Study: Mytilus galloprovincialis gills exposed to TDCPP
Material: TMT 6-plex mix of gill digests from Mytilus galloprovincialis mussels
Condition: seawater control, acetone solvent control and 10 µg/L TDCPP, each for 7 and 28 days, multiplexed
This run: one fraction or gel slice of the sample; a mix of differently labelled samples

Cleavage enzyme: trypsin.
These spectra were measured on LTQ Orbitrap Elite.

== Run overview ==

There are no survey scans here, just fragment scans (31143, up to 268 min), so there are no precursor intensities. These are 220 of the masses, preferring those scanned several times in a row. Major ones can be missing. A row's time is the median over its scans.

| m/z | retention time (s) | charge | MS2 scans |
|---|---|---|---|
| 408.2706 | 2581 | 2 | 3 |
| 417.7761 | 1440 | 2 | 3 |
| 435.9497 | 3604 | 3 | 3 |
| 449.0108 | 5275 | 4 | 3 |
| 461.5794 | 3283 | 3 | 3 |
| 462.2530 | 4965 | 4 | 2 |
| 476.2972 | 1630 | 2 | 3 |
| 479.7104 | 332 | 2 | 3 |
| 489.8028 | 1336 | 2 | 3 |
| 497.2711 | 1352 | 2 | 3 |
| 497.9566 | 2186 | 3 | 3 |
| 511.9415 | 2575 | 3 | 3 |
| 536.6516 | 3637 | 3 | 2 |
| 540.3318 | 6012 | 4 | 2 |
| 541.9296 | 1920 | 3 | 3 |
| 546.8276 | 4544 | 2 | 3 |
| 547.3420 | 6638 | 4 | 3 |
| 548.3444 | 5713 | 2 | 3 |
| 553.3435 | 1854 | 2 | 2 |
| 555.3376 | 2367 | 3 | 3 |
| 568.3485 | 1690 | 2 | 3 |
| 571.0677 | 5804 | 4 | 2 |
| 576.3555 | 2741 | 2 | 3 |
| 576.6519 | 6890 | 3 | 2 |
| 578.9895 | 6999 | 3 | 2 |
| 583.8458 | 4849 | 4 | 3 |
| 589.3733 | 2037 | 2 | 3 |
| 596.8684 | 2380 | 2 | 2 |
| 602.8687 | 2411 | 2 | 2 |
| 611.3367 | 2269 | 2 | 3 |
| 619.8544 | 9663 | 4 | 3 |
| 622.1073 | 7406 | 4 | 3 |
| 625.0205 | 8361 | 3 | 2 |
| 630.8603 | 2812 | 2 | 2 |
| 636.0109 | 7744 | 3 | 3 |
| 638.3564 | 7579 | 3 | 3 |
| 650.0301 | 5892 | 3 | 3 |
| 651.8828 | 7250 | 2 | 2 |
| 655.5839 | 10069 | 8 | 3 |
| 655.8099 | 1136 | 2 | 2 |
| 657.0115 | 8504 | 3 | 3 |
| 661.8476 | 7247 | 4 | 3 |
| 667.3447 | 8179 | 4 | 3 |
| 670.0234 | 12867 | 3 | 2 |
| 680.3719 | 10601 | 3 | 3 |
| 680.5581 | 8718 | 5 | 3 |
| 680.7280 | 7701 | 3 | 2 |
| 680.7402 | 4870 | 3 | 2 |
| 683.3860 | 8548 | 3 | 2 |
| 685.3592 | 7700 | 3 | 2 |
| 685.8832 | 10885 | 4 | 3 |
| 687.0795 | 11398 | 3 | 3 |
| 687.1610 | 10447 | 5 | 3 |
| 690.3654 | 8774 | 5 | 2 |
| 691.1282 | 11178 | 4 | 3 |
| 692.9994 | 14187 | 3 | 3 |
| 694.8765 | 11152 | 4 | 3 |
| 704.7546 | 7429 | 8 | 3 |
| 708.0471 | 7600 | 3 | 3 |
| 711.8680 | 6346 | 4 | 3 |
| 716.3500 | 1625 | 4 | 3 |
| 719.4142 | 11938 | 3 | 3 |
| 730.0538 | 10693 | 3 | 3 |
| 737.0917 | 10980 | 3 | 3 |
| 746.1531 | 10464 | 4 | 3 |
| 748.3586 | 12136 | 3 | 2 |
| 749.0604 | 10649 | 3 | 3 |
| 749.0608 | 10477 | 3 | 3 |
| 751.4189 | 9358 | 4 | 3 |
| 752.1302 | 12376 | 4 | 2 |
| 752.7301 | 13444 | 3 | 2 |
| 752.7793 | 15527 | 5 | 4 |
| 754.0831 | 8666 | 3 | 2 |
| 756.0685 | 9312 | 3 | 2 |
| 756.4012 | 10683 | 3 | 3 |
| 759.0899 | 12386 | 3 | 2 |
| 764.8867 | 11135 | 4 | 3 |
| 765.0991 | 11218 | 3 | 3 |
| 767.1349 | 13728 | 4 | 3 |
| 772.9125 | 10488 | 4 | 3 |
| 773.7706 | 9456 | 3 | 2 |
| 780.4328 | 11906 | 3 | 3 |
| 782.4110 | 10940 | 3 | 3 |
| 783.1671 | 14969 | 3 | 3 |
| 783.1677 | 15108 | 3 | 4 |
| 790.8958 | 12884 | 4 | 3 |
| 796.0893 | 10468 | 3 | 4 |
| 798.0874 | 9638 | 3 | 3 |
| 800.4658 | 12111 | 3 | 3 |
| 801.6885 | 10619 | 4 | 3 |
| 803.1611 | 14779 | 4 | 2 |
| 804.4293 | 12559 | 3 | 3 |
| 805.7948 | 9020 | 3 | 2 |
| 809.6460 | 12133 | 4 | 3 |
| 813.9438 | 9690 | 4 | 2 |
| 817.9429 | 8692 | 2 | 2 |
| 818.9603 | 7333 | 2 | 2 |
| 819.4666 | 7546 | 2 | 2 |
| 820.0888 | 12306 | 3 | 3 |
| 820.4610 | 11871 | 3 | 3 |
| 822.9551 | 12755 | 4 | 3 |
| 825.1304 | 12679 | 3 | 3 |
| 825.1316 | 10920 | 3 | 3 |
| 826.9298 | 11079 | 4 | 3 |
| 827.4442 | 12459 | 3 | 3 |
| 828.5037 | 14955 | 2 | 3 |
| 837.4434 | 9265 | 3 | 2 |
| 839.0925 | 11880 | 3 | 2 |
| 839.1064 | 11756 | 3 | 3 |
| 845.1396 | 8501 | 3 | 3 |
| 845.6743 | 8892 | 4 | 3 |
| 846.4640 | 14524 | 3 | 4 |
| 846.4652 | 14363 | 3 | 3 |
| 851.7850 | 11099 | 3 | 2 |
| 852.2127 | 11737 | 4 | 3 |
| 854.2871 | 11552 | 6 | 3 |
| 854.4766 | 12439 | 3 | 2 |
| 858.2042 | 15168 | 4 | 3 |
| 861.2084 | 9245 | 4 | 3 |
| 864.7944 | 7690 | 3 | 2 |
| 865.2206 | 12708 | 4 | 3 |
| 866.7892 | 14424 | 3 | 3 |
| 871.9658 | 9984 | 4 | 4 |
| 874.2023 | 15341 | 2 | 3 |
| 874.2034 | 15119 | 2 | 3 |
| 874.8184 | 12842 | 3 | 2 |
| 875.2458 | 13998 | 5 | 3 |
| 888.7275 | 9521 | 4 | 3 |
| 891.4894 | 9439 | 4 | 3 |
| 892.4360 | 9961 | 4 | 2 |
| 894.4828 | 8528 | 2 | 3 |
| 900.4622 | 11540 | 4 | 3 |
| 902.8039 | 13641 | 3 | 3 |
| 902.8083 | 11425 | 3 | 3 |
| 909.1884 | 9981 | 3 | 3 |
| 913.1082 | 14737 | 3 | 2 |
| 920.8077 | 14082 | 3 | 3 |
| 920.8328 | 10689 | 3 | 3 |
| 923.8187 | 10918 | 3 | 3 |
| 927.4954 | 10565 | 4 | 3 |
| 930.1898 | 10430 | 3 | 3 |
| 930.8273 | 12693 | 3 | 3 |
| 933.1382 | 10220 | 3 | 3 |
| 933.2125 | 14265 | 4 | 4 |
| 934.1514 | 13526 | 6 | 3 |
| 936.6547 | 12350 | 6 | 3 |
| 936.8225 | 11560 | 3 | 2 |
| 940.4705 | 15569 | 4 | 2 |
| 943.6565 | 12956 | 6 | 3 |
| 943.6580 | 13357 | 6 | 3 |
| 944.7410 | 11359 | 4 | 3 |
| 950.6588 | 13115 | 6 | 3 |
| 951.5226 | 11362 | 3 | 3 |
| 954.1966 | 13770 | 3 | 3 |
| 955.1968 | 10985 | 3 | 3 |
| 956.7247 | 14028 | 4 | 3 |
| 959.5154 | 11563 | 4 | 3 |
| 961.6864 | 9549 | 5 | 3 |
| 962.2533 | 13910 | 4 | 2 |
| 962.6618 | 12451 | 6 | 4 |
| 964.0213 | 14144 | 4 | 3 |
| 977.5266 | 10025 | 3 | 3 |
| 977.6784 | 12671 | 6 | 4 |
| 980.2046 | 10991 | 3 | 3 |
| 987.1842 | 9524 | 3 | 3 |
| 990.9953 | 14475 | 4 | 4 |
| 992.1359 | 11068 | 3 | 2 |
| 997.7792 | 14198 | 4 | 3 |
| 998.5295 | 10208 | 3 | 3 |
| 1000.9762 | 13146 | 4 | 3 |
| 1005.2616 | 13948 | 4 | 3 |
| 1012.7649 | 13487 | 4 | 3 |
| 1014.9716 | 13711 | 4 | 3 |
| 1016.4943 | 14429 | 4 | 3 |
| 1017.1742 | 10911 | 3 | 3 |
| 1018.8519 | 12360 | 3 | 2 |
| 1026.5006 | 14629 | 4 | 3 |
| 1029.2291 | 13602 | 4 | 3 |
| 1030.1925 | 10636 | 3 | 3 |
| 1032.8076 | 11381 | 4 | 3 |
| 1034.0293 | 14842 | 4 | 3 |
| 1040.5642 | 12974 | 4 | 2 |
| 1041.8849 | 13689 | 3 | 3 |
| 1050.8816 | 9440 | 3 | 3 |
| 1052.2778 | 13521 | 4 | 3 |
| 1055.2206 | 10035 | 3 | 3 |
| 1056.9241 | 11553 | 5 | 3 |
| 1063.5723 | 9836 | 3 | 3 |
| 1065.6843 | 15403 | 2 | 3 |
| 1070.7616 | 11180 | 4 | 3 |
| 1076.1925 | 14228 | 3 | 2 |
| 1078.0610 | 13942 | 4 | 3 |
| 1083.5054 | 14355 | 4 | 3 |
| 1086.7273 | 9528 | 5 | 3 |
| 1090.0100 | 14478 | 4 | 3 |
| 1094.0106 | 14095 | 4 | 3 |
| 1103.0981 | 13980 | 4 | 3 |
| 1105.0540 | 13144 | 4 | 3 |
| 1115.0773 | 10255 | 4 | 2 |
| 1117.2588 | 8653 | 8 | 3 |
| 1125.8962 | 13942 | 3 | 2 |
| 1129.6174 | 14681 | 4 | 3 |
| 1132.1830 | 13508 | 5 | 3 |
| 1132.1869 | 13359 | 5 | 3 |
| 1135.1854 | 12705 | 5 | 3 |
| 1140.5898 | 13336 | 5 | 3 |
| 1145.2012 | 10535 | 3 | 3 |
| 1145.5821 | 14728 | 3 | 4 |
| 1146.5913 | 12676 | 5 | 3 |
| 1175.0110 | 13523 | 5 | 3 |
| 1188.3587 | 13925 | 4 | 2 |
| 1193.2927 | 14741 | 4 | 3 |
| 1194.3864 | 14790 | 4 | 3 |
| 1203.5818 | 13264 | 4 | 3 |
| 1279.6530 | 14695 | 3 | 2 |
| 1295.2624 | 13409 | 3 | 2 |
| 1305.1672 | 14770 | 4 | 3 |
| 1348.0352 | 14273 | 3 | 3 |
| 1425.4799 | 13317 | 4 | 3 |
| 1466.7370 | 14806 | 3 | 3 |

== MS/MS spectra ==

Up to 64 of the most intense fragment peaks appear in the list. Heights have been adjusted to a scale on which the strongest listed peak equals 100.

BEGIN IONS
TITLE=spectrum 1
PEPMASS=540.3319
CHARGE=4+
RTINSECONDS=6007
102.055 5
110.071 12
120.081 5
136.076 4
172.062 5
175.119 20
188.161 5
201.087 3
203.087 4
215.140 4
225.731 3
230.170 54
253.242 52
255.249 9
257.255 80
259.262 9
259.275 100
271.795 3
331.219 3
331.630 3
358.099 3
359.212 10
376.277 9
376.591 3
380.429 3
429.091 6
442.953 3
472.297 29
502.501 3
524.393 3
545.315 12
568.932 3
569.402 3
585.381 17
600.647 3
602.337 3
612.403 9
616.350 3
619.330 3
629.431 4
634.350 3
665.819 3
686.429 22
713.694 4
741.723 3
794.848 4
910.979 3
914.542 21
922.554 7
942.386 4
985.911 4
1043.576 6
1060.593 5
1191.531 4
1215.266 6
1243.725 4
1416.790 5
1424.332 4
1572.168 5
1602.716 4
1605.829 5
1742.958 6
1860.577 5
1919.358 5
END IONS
Candidates:
  [TMT6plex]-ELLTLDEK[TMT6plex]EPK[TMT6plex]R - 99%
Source protein: Small ribosomal subunit protein uS4 (MGAL_10B044863, A0A8B6H5I1)
Fragment ions: 102.06 imm(E), 175.12 y1, 230.17 cleaved tag, 331.22 a1, 359.21 b1, 472.30 b2, 585.38 b3, 602.34 internal-DEK[TMT6plex], 612.40 y3-NH3, 616.35 internal-EK[TMT6plex]E, 629.43 y3, 686.43 b4, 914.54 b6, 1043.58 b7

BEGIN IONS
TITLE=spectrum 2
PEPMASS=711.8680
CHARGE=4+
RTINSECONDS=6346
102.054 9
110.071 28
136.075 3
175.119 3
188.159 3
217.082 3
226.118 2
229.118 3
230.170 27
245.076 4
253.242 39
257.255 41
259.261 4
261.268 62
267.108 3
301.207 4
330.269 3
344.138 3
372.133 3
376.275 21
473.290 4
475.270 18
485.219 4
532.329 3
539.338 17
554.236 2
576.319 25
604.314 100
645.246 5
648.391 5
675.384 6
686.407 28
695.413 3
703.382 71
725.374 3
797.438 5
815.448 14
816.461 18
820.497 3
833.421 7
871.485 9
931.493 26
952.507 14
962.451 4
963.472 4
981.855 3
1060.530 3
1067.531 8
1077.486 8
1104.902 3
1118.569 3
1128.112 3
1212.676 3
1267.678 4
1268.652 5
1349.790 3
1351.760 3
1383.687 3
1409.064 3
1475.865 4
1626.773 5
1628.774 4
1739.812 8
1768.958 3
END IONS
Candidates:
  [TMT6plex]-ASSEVLDEGSTDK[TMT6plex]DHEFYK[TMT6plex] - 99%
Source protein: Actin-modulator (MGAL_10B002664, A0A8B6D0L8)
Fragment ions: 102.05 imm(E), 110.07 imm(H), 136.08 imm(Y), 217.08 internal-SE, 229.12 internal-EV, 230.17 cleaved tag, 245.08 internal-DE, 267.11 internal-HE, 301.21 b1, 376.28 y1, 473.29 internal-DK[TMT6plex], 475.27 b3, 539.34 y2, 576.32 a4, 604.31 b4, 675.38 a5, 686.41 y3, 703.38 b5, 725.37 internal-DK[TMT6plex]DH, 797.44 y4-H2O, 815.45 y4, 816.46 b6, 931.49 b7, 952.51 y5, 1060.53 b8, 1067.53 y6

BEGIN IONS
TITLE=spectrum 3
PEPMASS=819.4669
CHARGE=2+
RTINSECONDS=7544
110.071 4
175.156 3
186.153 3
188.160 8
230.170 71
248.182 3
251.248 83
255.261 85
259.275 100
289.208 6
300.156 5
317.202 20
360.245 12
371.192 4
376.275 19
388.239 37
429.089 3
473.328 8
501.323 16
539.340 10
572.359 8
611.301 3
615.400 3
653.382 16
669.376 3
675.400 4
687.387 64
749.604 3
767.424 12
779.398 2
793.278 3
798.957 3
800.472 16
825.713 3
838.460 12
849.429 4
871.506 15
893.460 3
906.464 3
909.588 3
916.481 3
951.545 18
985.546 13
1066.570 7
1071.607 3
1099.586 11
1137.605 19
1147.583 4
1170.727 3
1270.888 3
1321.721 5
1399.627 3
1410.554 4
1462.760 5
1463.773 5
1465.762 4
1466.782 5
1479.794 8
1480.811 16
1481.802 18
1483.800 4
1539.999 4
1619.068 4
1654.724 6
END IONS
Candidates:
  [TMT6plex]-SAIADLANNYK[TMT6plex] - 99%
Source protein: Aconitate hydratase, mitochondrial (MGAL_10B008954, A0A8B6CGZ3)
Fragment ions: 230.17 cleaved tag, 289.21 a1, 300.16 internal-IAD, 317.20 b1, 360.25 a2, 371.19 internal-AIAD, 376.28 y1, 388.24 b2, 473.33 a3, 501.32 b3, 539.34 y2, 572.36 b4, 653.38 y3, 669.38 b5-H2O, 687.39 b5, 767.42 y4, 800.47 b6, 838.46 y5, 871.51 b7, 951.55 y6, 985.55 b8, 1066.57 y7, 1099.59 b9, 1137.61 y8, 1321.72 y10

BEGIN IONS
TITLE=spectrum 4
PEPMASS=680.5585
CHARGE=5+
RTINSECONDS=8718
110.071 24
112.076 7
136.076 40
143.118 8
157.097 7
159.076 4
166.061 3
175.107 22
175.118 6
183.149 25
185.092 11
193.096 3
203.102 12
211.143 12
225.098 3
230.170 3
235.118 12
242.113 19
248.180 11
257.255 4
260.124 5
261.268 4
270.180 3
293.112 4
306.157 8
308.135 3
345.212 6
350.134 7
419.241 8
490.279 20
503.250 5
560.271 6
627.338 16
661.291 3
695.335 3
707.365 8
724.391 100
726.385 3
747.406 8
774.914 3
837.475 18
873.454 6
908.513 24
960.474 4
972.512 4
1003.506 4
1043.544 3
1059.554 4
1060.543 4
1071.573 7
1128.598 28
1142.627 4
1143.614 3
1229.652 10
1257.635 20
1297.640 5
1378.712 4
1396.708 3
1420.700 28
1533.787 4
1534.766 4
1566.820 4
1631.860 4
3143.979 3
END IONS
Candidates:
  [TMT6plex]-TTGIVLDSGDGVSHTVPIYEGYALPHAIMR - 90%
Source protein: Actin (MGAL_10B092169A, A0A8B6GYR0)
Fragment ions: 110.07 imm(H), 136.08 imm(Y), 157.10 internal-GV, 159.08 internal-TG, 175.12 y1, 183.15 internal-PI-CO, 211.14 internal-PI, 225.10 internal-SH, 230.17 cleaved tag, 235.12 internal-PH, 270.18 internal-GIV, 293.11 internal-YE, 306.16 y2, 350.13 internal-YEG, 419.24 y3, 490.28 y4, 503.25 internal-PIYE, 560.27 internal-PIYEG, 627.34 y5, 707.37 y6-NH3, 724.39 y6, 837.48 y7, 908.51 y8, 1071.57 y9, 1128.60 y10, 1257.64 y11, 1420.70 y12, 1533.79 y13, 1534.77 y29++

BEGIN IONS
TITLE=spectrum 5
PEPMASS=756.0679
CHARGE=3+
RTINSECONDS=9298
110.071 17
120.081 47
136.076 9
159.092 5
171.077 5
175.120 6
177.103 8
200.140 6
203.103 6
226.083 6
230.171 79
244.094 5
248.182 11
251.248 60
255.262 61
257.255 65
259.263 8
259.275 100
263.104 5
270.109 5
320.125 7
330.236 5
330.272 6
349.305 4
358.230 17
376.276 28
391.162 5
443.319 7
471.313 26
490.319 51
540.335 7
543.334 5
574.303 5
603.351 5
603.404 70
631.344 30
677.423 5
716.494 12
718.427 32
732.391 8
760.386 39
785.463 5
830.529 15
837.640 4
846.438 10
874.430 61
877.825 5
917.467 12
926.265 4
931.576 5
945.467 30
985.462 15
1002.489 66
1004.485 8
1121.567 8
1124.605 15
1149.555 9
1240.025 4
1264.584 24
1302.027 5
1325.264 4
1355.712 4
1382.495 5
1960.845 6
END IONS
Candidates:
  [TMT6plex]-QLC[Carbamidomethyl]ENAGFDATNILNK[TMT6plex] - 99%
Source protein: T-complex protein 1 subunit eta (MGAL_10B032682, A0A8B6BDM5)
Fragment ions: 120.08 imm(F), 226.08 internal-EN-H2O, 230.17 cleaved tag, 244.09 internal-EN, 263.10 internal-FD, 320.13 internal-GFD, 330.24 a1, 358.23 b1, 376.28 y1, 391.16 internal-AGFD, 443.32 a2, 471.31 b2, 490.32 y2, 603.35 a3, 603.40 y3, 631.34 b3, 716.49 y4, 732.39 a4, 760.39 b4, 830.53 y5, 846.44 a5, 874.43 b5, 917.47 a6, 931.58 y6, 945.47 b6, 985.46 b7-NH3, 1002.49 b7, 1121.57 a8, 1149.56 b8, 1264.58 b9

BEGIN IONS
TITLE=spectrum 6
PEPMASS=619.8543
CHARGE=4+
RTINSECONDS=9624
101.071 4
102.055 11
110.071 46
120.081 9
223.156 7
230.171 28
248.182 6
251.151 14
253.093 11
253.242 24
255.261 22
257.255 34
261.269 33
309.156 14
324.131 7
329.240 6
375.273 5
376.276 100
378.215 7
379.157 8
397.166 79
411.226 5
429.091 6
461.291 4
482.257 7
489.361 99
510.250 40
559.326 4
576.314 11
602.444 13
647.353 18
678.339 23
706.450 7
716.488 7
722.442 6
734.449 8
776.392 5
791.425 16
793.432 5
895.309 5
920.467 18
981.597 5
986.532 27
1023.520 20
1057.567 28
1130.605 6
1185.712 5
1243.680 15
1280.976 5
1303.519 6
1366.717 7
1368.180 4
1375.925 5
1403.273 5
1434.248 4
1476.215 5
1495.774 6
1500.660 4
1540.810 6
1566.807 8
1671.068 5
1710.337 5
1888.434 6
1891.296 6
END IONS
Candidates:
  C[Carbamidomethyl]VHLPALEPLLHDAPPNILK[TMT6plex] - 99%
Source protein: Sperm-associated antigen 6 (MGAL_10B072896, A0A8B6GL71)
Fragment ions: 102.06 imm(E), 110.07 imm(H), 223.16 internal-HL-CO, 230.17 cleaved tag, 251.15 internal-HL, 253.09 internal-HD, 309.16 internal-PPN, 324.13 internal-HDA, 376.28 y1, 379.16 b3-H2O, 397.17 b3, 411.23 internal-PALE, 461.29 internal-PLLH, 482.26 a4, 489.36 y2, 510.25 b4, 576.31 internal-PLLHD, 602.44 y3, 647.35 internal-PLLHDA, 678.34 b6, 716.49 y4, 791.43 b7, 920.47 b8, 1130.61 b10, 1243.68 b11, 1495.77 b13, 1566.81 b14

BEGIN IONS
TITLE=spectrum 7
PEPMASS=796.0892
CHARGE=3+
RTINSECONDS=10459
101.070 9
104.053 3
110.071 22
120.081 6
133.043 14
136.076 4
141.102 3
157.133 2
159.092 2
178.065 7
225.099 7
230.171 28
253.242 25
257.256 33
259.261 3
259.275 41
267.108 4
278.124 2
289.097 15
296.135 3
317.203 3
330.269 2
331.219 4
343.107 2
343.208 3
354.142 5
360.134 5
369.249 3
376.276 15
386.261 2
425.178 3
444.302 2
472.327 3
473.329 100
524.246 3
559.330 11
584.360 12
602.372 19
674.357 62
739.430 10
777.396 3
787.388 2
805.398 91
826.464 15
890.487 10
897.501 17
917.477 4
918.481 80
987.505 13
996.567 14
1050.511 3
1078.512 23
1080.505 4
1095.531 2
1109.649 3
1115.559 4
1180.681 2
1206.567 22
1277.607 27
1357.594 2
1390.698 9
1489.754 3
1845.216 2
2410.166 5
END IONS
Candidates:
  [TMT6plex]-TIDDMIC[Carbamidomethyl]QAIVASHEPK[TMT6plex] - 99%
Source protein: H15 domain-containing protein (MGAL_10B093804, A0A8B6DHD7)
Fragment ions: 101.07 imm(Q), 104.05 imm(M), 110.07 imm(H), 133.04 imm(C(cam)), 225.10 internal-SH, 230.17 cleaved tag, 267.11 internal-HE, 278.12 internal-ASH-H2O, 289.10 internal-C[Carbamidomethyl]Q, 296.14 internal-ASH, 331.22 b1, 354.14 internal-SHE, 360.13 internal-C[Carbamidomethyl]QA, 376.28 y1, 425.18 internal-ASHE, 444.30 b2, 473.33 y2, 559.33 b3, 584.36 y3-H2O, 602.37 y3, 674.36 b4, 739.43 y4, 777.40 a5, 787.39 b5-H2O, 805.40 b5, 826.46 y5, 890.49 a6, 897.50 y6, 918.48 b6, 996.57 y7, 1050.51 a7, 1078.51 b7, 1109.65 y8, 1180.68 y9, 1206.57 b8, 1277.61 b9, 1390.70 b10, 1489.75 b11

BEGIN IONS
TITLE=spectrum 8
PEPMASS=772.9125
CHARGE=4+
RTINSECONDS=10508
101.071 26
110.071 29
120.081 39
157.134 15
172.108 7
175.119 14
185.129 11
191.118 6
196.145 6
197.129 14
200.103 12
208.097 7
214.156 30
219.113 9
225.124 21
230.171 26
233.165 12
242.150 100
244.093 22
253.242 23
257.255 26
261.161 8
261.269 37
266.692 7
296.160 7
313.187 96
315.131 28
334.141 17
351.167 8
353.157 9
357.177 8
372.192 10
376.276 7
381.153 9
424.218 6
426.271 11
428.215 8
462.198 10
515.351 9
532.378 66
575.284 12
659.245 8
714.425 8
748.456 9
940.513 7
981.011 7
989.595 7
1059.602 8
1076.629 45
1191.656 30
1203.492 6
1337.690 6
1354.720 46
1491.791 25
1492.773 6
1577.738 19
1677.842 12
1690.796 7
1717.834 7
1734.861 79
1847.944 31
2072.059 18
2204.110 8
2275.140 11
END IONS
Candidates:
  IQALQLFADQLIGGEHYDSGAITDK[TMT6plex]R - 99%
Source protein: Spectrin alpha (MGAL_10B045158, A0A8B6D810)
Fragment ions: 101.07 imm(Q), 110.07 imm(H), 120.08 imm(F), 157.13 internal-AL-CO, 172.11 internal-QA-CO, 175.12 y1, 185.13 internal-AL, 191.12 internal-FA-CO, 200.10 internal-QA, 214.16 a2, 219.11 internal-FA, 225.12 b2-NH3, 230.17 cleaved tag, 233.17 internal-LF-CO, 242.15 b2, 244.09 internal-DQ, 261.16 internal-LF, 266.69 y2++, 296.16 b3-NH3, 313.19 b3, 315.13 internal-ADQ, 334.14 internal-FAD, 357.18 internal-DQL, 381.15 internal-GGEH, 426.27 b4, 428.22 internal-ADQL, 462.20 internal-FADQ, 515.35 y2-NH3, 532.38 y2, 748.46 y4, 981.01 y16++, 989.60 y7, 1059.60 y8-NH3, 1076.63 y8, 1191.66 y9, 1337.69 y10-NH3, 1354.72 y10, 1491.79 y11, 1677.84 y13, 1717.83 y14-NH3, 1734.86 y14, 1847.94 y15, 2072.06 y17-NH3, 2204.11 y18, 2275.14 y19

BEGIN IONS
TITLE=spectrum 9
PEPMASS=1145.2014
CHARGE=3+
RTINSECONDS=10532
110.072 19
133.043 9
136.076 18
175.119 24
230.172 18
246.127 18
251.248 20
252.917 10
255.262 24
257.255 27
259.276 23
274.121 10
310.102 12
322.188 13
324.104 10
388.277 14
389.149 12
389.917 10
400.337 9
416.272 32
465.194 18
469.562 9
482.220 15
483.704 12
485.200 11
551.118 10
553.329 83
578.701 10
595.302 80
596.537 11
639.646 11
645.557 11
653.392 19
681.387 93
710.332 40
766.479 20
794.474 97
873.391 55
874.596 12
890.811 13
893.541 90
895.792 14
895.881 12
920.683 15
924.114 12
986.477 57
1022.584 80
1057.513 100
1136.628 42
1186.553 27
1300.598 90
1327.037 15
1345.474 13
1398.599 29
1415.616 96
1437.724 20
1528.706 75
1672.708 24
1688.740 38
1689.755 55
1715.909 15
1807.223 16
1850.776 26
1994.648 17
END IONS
Candidates:
  [TMT6plex]-SVHQLVENTDETYC[Carbamidomethyl]IDNEALYDIC[Carbamidomethyl]FR - 99%
Source protein: Tubulin beta chain (MGAL_10B065237, A0A8B6EYF6)
Fragment ions: 110.07 imm(H), 133.04 imm(C(cam)), 136.08 imm(Y), 175.12 y1, 230.17 cleaved tag, 246.13 internal-C[Carbamidomethyl]I-CO, 274.12 internal-C[Carbamidomethyl]I, 322.19 y2, 324.10 internal-YC[Carbamidomethyl], 388.28 a2, 389.15 internal-C[Carbamidomethyl]ID, 416.27 b2, 465.19 y3-NH3, 482.22 y3, 553.33 b3, 595.30 y4, 653.39 a4, 681.39 b4, 710.33 y5, 766.48 a5, 794.47 b5, 873.39 y6, 893.54 b6, 986.48 y7, 1022.58 b7, 1057.51 y8, 1136.63 b8, 1186.55 y9, 1300.60 y10, 1398.60 y11-NH3, 1415.62 y11, 1528.71 y12, 1688.74 y13, 1689.76 y13 isotope

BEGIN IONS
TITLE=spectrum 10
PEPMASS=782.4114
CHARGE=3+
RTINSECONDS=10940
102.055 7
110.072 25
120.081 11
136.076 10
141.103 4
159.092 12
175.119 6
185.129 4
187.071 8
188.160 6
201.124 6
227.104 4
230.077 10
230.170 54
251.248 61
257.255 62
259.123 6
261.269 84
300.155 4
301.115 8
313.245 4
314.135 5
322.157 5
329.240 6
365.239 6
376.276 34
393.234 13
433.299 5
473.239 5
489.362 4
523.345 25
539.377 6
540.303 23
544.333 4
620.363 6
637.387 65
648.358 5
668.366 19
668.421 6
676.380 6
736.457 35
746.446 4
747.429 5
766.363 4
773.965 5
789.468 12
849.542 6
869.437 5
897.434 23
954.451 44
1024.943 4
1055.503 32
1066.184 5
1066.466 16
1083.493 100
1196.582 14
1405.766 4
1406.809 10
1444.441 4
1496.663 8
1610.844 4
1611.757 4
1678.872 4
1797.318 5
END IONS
Candidates:
  [TMT6plex]-YFQDNGELADNLVNFK[TMT6plex] - 99%
Source protein: Metabotropic glutamate receptor 2/3 (MGAL_10B023815, A0A8B6FUF6)
Fragment ions: 102.06 imm(E), 120.08 imm(F), 136.08 imm(Y), 185.13 internal-LA, 187.07 internal-GE, 230.08 internal-DN, 230.17 cleaved tag, 300.16 internal-GEL, 301.12 internal-NGE, 365.24 a1, 376.28 y1, 393.23 b1, 523.35 y2, 540.30 b2, 620.36 y3-NH3, 637.39 y3, 668.37 b3, 736.46 y4, 766.36 b4-NH3, 849.54 y5, 869.44 a5, 897.43 b5, 954.45 b6, 1055.50 a7, 1066.47 b7-NH3, 1083.49 b7, 1196.58 b8

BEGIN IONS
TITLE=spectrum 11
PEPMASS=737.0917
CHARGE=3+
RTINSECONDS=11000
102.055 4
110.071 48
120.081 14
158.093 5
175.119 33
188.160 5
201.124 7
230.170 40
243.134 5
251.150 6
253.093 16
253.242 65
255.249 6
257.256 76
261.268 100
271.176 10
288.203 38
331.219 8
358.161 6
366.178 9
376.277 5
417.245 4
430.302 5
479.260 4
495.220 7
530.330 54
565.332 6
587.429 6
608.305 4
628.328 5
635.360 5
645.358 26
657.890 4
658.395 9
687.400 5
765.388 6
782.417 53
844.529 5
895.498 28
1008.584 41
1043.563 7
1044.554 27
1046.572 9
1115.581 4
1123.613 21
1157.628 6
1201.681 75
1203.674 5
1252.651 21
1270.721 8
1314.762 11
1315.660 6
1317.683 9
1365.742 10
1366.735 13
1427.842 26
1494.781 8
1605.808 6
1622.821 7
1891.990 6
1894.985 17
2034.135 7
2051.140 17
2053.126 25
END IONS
Candidates:
  [TMT6plex]-K[TMT6plex]QELEDILHDLELR - 99%
Source protein: Myosin heavy chain (MGAL_10B062845, A0A8B6EPW8)
Fragment ions: 102.06 imm(E), 110.07 imm(H), 158.09 y1-NH3, 175.12 y1, 230.17 cleaved tag, 243.13 internal-EL, 251.15 internal-LH, 253.09 internal-HD, 271.18 y2-NH3, 288.20 y2, 358.16 internal-LED, 366.18 internal-LHD, 417.25 y3, 479.26 internal-DILH, 495.22 internal-HDLE, 530.33 y4, 587.43 b1, 628.33 y5-NH3, 645.36 y5, 657.89 b7++, 765.39 y6-NH3, 782.42 y6, 844.53 b3, 895.50 y7, 1008.58 y8, 1123.61 y9, 1201.68 b6, 1252.65 y10, 1314.76 b7, 1365.74 y11, 1366.74 y11 isotope, 1427.84 b8, 1494.78 y12, 1605.81 y13-NH3

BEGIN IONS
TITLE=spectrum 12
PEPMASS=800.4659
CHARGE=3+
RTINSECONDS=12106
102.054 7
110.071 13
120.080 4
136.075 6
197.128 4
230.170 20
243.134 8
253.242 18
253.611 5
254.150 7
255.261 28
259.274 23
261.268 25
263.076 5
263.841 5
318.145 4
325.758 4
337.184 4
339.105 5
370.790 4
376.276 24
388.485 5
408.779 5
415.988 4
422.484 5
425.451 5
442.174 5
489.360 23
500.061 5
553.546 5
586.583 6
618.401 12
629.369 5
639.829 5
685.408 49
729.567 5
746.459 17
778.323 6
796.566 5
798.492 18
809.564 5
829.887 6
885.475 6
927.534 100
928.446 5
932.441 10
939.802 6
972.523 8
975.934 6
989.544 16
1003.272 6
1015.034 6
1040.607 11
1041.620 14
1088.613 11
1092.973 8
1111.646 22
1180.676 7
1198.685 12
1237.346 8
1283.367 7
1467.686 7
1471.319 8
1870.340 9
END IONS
Candidates:
  [TMT6plex]-VLNELELASLVNEQEIK[TMT6plex] - 99%
Source protein: Uncharacterized protein (MGAL_10B048345, A0A8B6EE40)
Fragment ions: 102.05 imm(E), 230.17 cleaved tag, 243.13 internal-EL, 376.28 y1, 489.36 y2, 618.40 y3, 685.41 b4, 746.46 y4, 798.49 b5, 927.53 b6, 972.52 y6-NH3, 989.54 y6, 1088.61 y7, 1111.65 b8, 1180.68 b9-H2O, 1198.69 b9

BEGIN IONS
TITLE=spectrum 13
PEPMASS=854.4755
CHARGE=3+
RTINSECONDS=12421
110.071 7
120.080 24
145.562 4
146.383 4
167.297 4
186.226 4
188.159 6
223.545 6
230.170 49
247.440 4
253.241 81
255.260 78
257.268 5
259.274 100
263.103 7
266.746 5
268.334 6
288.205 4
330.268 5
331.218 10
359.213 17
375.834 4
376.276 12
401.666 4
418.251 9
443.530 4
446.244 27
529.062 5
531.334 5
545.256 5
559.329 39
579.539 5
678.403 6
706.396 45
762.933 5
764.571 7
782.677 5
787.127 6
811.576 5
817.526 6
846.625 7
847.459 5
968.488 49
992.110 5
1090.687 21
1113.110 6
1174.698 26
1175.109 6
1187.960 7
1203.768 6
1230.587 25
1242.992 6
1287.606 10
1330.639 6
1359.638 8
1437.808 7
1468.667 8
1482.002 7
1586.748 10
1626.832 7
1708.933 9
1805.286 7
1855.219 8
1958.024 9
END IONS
Candidates:
  [TMT6plex]-ESLFFDFDGAIDELK[TMT6plex]K[TMT6plex] - 99%
Source protein: VWFA domain-containing protein (MGAL_10B041648, A0A8B6HQZ2)
Fragment ions: 120.08 imm(F), 230.17 cleaved tag, 331.22 a1, 359.21 b1, 376.28 y1, 418.25 a2, 446.24 b2, 531.33 a3, 559.33 b3, 678.40 a4, 706.40 b4, 846.63 y3, 968.49 b6, 1090.69 y5, 1203.77 y6, 1230.59 b8, 1287.61 b9, 1586.75 b12, 1708.93 y11

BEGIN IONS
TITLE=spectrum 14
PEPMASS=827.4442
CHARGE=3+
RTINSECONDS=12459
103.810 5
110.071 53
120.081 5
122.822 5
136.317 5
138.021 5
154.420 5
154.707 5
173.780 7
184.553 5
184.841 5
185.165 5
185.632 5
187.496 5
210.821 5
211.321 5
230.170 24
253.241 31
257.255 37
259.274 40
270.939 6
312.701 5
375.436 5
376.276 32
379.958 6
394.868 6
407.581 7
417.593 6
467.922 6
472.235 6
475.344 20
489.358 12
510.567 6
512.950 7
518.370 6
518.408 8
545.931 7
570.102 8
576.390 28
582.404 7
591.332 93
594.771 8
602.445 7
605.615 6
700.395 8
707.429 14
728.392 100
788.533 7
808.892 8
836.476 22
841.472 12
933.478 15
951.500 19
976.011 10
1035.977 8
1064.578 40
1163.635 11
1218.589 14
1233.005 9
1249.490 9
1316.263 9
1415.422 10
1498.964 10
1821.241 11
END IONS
Candidates:
  [TMT6plex]-FVDHIFDDVVIDEMTVK[TMT6plex] - 99%
Source protein: Dolichyl-diphosphooligosaccharide--protein glycosyltransferase subunit 1 (MGAL_10B066712, A0A8B6DCU4)
Fragment ions: 110.07 imm(H), 120.08 imm(F), 230.17 cleaved tag, 376.28 y1, 475.34 y2, 576.39 y3, 591.33 b3, 700.40 a4, 707.43 y4, 728.39 b4, 836.48 y5, 841.47 b5, 933.48 y6-H2O, 951.50 y6, 1064.58 y7, 1163.64 y8, 1218.59 b8

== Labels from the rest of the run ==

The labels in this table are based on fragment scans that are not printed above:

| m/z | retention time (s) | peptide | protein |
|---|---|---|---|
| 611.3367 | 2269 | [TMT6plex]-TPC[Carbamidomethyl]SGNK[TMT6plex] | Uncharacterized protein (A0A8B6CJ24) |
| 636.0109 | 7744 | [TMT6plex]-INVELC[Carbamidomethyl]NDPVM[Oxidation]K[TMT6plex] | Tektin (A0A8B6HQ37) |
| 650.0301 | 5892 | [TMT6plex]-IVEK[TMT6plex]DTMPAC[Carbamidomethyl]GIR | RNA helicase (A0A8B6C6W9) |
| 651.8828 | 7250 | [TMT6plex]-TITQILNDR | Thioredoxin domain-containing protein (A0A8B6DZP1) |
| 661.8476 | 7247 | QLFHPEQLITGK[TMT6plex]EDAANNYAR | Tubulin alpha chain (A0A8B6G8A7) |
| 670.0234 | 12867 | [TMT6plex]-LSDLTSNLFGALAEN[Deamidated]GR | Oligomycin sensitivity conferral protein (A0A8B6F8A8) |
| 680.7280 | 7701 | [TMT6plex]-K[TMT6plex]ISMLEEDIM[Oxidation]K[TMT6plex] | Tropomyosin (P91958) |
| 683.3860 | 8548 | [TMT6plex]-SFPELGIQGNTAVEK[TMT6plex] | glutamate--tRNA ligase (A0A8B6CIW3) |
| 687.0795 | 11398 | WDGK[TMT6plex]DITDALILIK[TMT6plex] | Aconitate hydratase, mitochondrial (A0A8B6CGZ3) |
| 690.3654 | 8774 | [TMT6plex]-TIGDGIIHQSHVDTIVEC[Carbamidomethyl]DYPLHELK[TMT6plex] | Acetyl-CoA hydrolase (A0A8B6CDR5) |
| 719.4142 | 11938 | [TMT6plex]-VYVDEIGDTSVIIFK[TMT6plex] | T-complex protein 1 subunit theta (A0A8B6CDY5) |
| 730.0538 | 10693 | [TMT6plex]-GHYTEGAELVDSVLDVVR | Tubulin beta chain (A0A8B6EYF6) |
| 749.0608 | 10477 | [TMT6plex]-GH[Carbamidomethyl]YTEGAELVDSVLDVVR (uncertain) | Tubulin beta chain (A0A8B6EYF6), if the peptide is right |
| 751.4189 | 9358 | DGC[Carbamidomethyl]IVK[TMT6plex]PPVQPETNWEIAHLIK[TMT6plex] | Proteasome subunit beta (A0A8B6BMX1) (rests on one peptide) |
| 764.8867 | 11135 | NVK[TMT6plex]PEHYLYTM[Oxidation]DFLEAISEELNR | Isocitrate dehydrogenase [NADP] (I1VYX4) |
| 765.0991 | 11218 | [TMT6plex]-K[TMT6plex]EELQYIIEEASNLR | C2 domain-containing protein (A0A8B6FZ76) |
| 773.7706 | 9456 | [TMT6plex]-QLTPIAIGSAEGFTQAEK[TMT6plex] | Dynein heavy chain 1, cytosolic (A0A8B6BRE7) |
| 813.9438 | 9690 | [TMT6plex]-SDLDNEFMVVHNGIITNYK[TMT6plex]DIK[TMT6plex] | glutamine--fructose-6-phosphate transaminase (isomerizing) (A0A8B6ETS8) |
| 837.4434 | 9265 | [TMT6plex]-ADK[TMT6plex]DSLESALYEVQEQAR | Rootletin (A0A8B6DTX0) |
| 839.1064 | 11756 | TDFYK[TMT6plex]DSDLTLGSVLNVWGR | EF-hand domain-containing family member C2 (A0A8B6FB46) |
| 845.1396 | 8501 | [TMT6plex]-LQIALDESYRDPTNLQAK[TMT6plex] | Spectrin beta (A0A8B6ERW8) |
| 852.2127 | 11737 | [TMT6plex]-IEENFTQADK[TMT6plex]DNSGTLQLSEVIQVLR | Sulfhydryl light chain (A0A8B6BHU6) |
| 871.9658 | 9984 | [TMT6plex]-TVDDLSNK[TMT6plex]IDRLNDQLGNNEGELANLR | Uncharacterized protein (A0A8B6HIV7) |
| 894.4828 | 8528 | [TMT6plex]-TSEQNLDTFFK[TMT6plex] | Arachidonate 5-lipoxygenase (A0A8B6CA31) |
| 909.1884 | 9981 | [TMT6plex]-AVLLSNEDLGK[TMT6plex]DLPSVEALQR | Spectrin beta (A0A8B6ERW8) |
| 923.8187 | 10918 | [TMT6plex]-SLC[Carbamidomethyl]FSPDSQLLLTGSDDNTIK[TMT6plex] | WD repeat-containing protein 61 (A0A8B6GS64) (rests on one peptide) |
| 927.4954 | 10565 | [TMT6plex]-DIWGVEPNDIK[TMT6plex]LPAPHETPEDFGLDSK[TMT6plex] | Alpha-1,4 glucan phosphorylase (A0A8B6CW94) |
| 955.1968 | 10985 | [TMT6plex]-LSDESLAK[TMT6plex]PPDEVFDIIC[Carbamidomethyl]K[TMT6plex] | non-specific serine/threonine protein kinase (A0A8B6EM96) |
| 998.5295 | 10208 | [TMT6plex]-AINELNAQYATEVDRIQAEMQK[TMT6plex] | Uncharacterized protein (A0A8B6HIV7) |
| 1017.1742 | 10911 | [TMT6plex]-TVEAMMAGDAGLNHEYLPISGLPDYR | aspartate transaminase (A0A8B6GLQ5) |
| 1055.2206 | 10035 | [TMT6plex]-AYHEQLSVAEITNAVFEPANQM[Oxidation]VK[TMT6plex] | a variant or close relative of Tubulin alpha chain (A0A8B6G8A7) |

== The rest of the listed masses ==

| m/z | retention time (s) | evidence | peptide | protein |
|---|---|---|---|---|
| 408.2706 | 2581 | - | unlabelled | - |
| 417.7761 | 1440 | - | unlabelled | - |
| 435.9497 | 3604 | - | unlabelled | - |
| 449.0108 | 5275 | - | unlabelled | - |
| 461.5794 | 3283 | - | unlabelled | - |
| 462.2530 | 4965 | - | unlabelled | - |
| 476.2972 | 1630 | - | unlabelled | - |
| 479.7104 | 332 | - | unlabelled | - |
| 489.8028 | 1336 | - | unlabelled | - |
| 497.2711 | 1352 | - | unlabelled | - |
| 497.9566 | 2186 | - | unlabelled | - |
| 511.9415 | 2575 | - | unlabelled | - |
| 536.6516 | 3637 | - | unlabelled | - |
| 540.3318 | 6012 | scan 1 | [TMT6plex]-ELLTLDEK[TMT6plex]EPK[TMT6plex]R | Small ribosomal subunit protein uS4 (A0A8B6H5I1) |
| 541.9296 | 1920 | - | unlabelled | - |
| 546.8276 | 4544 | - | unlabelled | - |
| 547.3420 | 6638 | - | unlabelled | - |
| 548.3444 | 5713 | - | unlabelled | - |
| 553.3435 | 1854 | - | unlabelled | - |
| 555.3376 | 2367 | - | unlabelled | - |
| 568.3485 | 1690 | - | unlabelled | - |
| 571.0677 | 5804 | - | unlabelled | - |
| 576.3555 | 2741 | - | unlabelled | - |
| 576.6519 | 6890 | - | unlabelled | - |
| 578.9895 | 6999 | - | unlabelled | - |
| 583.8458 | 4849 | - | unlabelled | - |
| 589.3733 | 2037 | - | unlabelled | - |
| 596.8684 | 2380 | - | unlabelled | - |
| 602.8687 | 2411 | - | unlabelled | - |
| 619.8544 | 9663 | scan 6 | C[Carbamidomethyl]VHLPALEPLLHDAPPNILK[TMT6plex] | Sperm-associated antigen 6 (A0A8B6GL71) |
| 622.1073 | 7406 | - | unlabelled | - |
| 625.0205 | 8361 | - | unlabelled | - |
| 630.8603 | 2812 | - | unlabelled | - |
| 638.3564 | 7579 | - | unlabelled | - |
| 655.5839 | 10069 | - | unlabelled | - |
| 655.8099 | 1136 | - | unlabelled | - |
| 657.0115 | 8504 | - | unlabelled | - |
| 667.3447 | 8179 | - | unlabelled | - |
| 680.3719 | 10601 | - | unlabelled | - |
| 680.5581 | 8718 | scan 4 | [TMT6plex]-TTGIVLDSGDGVSHTVPIYEGYALPHAIMR | Actin (A0A8B6GYR0) |
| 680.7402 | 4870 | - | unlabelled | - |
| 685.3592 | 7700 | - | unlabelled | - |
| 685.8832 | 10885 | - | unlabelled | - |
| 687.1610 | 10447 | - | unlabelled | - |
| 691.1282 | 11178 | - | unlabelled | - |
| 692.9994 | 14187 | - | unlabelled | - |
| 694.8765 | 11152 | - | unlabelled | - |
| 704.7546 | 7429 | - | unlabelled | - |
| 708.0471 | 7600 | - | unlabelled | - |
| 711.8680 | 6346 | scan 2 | [TMT6plex]-ASSEVLDEGSTDK[TMT6plex]DHEFYK[TMT6plex] | Actin-modulator (A0A8B6D0L8) |
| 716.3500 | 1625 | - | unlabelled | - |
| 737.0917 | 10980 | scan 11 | [TMT6plex]-K[TMT6plex]QELEDILHDLELR | Myosin heavy chain (A0A8B6EPW8) |
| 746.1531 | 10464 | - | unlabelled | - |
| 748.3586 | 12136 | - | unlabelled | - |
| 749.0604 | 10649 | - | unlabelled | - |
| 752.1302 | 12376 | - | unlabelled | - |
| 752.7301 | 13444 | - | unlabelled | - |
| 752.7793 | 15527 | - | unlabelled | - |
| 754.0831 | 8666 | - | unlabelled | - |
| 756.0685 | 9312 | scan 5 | [TMT6plex]-QLC[Carbamidomethyl]ENAGFDATNILNK[TMT6plex] | T-complex protein 1 subunit eta (A0A8B6BDM5) |
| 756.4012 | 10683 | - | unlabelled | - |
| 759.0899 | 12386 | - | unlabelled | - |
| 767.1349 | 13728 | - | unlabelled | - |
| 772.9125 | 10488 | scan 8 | IQALQLFADQLIGGEHYDSGAITDK[TMT6plex]R | Spectrin alpha (A0A8B6D810) |
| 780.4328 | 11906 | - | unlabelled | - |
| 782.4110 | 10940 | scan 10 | [TMT6plex]-YFQDNGELADNLVNFK[TMT6plex] | Metabotropic glutamate receptor 2/3 (A0A8B6FUF6) |
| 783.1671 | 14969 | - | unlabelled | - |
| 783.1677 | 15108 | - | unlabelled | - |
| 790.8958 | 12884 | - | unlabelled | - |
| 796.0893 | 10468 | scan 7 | [TMT6plex]-TIDDMIC[Carbamidomethyl]QAIVASHEPK[TMT6plex] | H15 domain-containing protein (A0A8B6DHD7) |
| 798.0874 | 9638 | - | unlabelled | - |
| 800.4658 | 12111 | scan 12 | [TMT6plex]-VLNELELASLVNEQEIK[TMT6plex] | Uncharacterized protein (A0A8B6EE40) |
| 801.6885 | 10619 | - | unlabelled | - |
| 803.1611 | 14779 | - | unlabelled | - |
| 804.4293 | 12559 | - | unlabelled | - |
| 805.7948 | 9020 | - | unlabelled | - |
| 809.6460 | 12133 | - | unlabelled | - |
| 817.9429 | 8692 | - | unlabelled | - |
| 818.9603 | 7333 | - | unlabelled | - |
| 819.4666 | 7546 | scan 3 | [TMT6plex]-SAIADLANNYK[TMT6plex] | Aconitate hydratase, mitochondrial (A0A8B6CGZ3) |
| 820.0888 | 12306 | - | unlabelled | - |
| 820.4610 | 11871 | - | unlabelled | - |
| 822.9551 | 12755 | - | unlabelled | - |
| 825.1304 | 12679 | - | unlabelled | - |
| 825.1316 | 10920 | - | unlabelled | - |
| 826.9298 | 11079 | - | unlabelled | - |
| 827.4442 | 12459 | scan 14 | [TMT6plex]-FVDHIFDDVVIDEMTVK[TMT6plex] | Dolichyl-diphosphooligosaccharide--protein glycosyltransferase subunit 1 (A0A8B6DCU4) |
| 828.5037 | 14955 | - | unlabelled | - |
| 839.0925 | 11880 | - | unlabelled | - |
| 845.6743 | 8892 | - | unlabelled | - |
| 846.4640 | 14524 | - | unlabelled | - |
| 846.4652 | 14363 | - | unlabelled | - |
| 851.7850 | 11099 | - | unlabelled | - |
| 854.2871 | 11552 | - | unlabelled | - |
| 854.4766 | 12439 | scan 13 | [TMT6plex]-ESLFFDFDGAIDELK[TMT6plex]K[TMT6plex] | VWFA domain-containing protein (A0A8B6HQZ2) |
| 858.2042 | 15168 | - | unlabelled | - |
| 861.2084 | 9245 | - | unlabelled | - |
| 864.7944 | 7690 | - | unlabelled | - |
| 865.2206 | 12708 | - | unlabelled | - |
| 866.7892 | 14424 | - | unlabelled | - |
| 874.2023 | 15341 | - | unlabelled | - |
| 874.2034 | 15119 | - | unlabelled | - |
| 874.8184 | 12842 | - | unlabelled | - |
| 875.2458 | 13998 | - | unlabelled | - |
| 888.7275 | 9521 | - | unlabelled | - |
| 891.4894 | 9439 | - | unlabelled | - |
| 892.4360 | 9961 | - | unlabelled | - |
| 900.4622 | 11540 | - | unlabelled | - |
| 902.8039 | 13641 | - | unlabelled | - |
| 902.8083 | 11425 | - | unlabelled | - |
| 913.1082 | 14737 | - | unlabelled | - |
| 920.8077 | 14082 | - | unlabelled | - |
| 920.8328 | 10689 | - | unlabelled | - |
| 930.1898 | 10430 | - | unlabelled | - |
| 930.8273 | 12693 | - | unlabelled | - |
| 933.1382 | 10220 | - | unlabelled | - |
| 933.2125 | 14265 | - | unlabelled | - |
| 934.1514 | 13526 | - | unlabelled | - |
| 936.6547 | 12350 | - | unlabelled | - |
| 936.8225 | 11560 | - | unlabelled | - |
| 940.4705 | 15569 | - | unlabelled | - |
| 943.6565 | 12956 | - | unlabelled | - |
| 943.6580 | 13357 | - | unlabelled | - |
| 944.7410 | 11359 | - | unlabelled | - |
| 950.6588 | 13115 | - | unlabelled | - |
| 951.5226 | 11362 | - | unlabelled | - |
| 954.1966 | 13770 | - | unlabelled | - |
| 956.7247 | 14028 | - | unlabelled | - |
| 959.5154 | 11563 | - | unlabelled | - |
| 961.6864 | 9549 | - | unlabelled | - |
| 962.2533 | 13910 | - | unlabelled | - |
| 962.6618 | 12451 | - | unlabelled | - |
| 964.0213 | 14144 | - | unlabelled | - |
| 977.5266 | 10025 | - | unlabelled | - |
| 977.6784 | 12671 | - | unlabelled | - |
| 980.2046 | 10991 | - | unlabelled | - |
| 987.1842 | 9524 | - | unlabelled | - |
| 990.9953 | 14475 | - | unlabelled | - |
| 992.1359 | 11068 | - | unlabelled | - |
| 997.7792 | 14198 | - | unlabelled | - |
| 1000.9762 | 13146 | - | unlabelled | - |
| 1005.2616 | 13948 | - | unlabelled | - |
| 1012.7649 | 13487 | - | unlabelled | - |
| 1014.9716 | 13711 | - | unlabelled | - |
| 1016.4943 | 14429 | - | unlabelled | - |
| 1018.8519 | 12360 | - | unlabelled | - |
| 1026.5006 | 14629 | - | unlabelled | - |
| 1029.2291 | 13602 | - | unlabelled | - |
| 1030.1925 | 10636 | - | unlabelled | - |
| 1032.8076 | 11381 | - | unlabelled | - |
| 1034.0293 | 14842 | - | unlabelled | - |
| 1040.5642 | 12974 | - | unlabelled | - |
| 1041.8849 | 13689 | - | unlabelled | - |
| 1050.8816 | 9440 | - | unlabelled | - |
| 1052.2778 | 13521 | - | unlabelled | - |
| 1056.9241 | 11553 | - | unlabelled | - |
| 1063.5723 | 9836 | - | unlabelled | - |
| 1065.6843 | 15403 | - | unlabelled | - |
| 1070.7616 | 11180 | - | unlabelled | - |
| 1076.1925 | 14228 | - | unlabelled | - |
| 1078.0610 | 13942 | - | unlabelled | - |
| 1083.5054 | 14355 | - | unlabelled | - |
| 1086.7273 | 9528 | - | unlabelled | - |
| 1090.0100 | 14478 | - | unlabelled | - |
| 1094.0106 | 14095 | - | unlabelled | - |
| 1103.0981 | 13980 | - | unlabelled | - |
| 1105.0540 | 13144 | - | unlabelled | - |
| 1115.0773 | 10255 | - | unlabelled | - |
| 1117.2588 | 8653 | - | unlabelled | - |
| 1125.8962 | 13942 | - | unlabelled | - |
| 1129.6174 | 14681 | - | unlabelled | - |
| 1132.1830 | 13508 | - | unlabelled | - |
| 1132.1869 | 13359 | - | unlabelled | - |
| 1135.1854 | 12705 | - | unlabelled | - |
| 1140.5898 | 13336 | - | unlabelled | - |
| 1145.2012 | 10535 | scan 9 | [TMT6plex]-SVHQLVENTDETYC[Carbamidomethyl]IDNEALYDIC[Carbamidomethyl]FR | Tubulin beta chain (A0A8B6EYF6) |
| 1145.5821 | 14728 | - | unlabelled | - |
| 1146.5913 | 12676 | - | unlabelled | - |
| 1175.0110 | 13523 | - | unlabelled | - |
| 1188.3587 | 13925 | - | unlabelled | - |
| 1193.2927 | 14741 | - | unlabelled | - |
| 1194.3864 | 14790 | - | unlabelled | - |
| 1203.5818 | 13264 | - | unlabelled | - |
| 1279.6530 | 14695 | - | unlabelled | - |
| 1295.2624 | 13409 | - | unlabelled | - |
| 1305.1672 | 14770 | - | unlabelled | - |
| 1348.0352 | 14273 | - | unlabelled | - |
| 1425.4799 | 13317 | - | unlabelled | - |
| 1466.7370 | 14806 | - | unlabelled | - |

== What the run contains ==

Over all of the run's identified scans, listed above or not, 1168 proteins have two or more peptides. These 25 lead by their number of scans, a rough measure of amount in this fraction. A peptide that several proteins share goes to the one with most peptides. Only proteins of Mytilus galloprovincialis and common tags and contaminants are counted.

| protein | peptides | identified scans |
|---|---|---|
| Actin (MGAL_10B092169A, A0A8B6GYR0) | 34 | 90 |
| Tubulin beta chain (MGAL_10B065237, A0A8B6EYF6) | 31 | 88 |
| Tubulin alpha chain (MGAL_10B003789, A0A8B6G8A7) | 39 | 83 |
| Rootletin (MGAL_10B030738, A0A8B6DTX0) | 49 | 64 |
| Uncharacterized protein (MGAL_10B077567, A0A8B6HIV7) | 34 | 51 |
| Spectrin alpha (MGAL_10B045158, A0A8B6D810) | 41 | 47 |
| Major vault protein (MGAL_10B062589, A0A8B6C847) | 26 | 43 |
| Dynein heavy chain, axonemal (MGAL_10B063050, A0A8B6DPS1) | 38 | 40 |
| Myosin heavy chain (MGAL_10B062845, A0A8B6EPW8) | 29 | 39 |
| Collagen, type VI, alpha (MGAL_10B022863, A0A8B6H779) | 28 | 39 |
| Calponin-homology (CH) domain-containing protein (MGAL_10B092334B, A0A8B6CDM1) | 32 | 38 |
| ATP synthase subunit alpha (MGAL_10B056553, A0A8B6CRC1) | 24 | 37 |
| Dynein heavy chain, axonemal (MGAL_10B085544, A0A8B6FT09) | 31 | 35 |
| Endoplasmic reticulum chaperone BIP (MGAL_10B043700, A0A8B6DZ82) | 23 | 35 |
| Creatine kinase (MGAL_10B039074, A0A8B6G3F1) | 22 | 35 |
| Putative C1q domain containing protein MgC1q6 (MgC1q6, F0V443) | 15 | 34 |
| Protein disulfide-isomerase (MGAL_10B011470, A0A8B6EJ02) | 21 | 33 |
| Tektin (MGAL_10B026084, A0A8B6GHQ1) | 19 | 30 |
| Heat shock 70kDa protein 1/8 (MGAL_10B072421, A0A8B6E734) | 22 | 29 |
| Uncharacterized protein (MGAL_10B067132, A0A8B6CJ24) | 18 | 27 |
| Myosin heavy chain (MHC, Q9U0S7) | 19 | 23 |
| Thymosin beta (MGAL_10B004180, A0A8B6DFA7) | 19 | 23 |
| Isocitrate dehydrogenase [NADP] (I1VYX4) | 17 | 23 |
| Glyceraldehyde-3-phosphate dehydrogenase (MGAL_10B004219, A0A8B6DZ81) | 13 | 23 |
| Heat shock protein 90kDa beta (MGAL_10B072105, A0A8B6BR27) | 17 | 22 |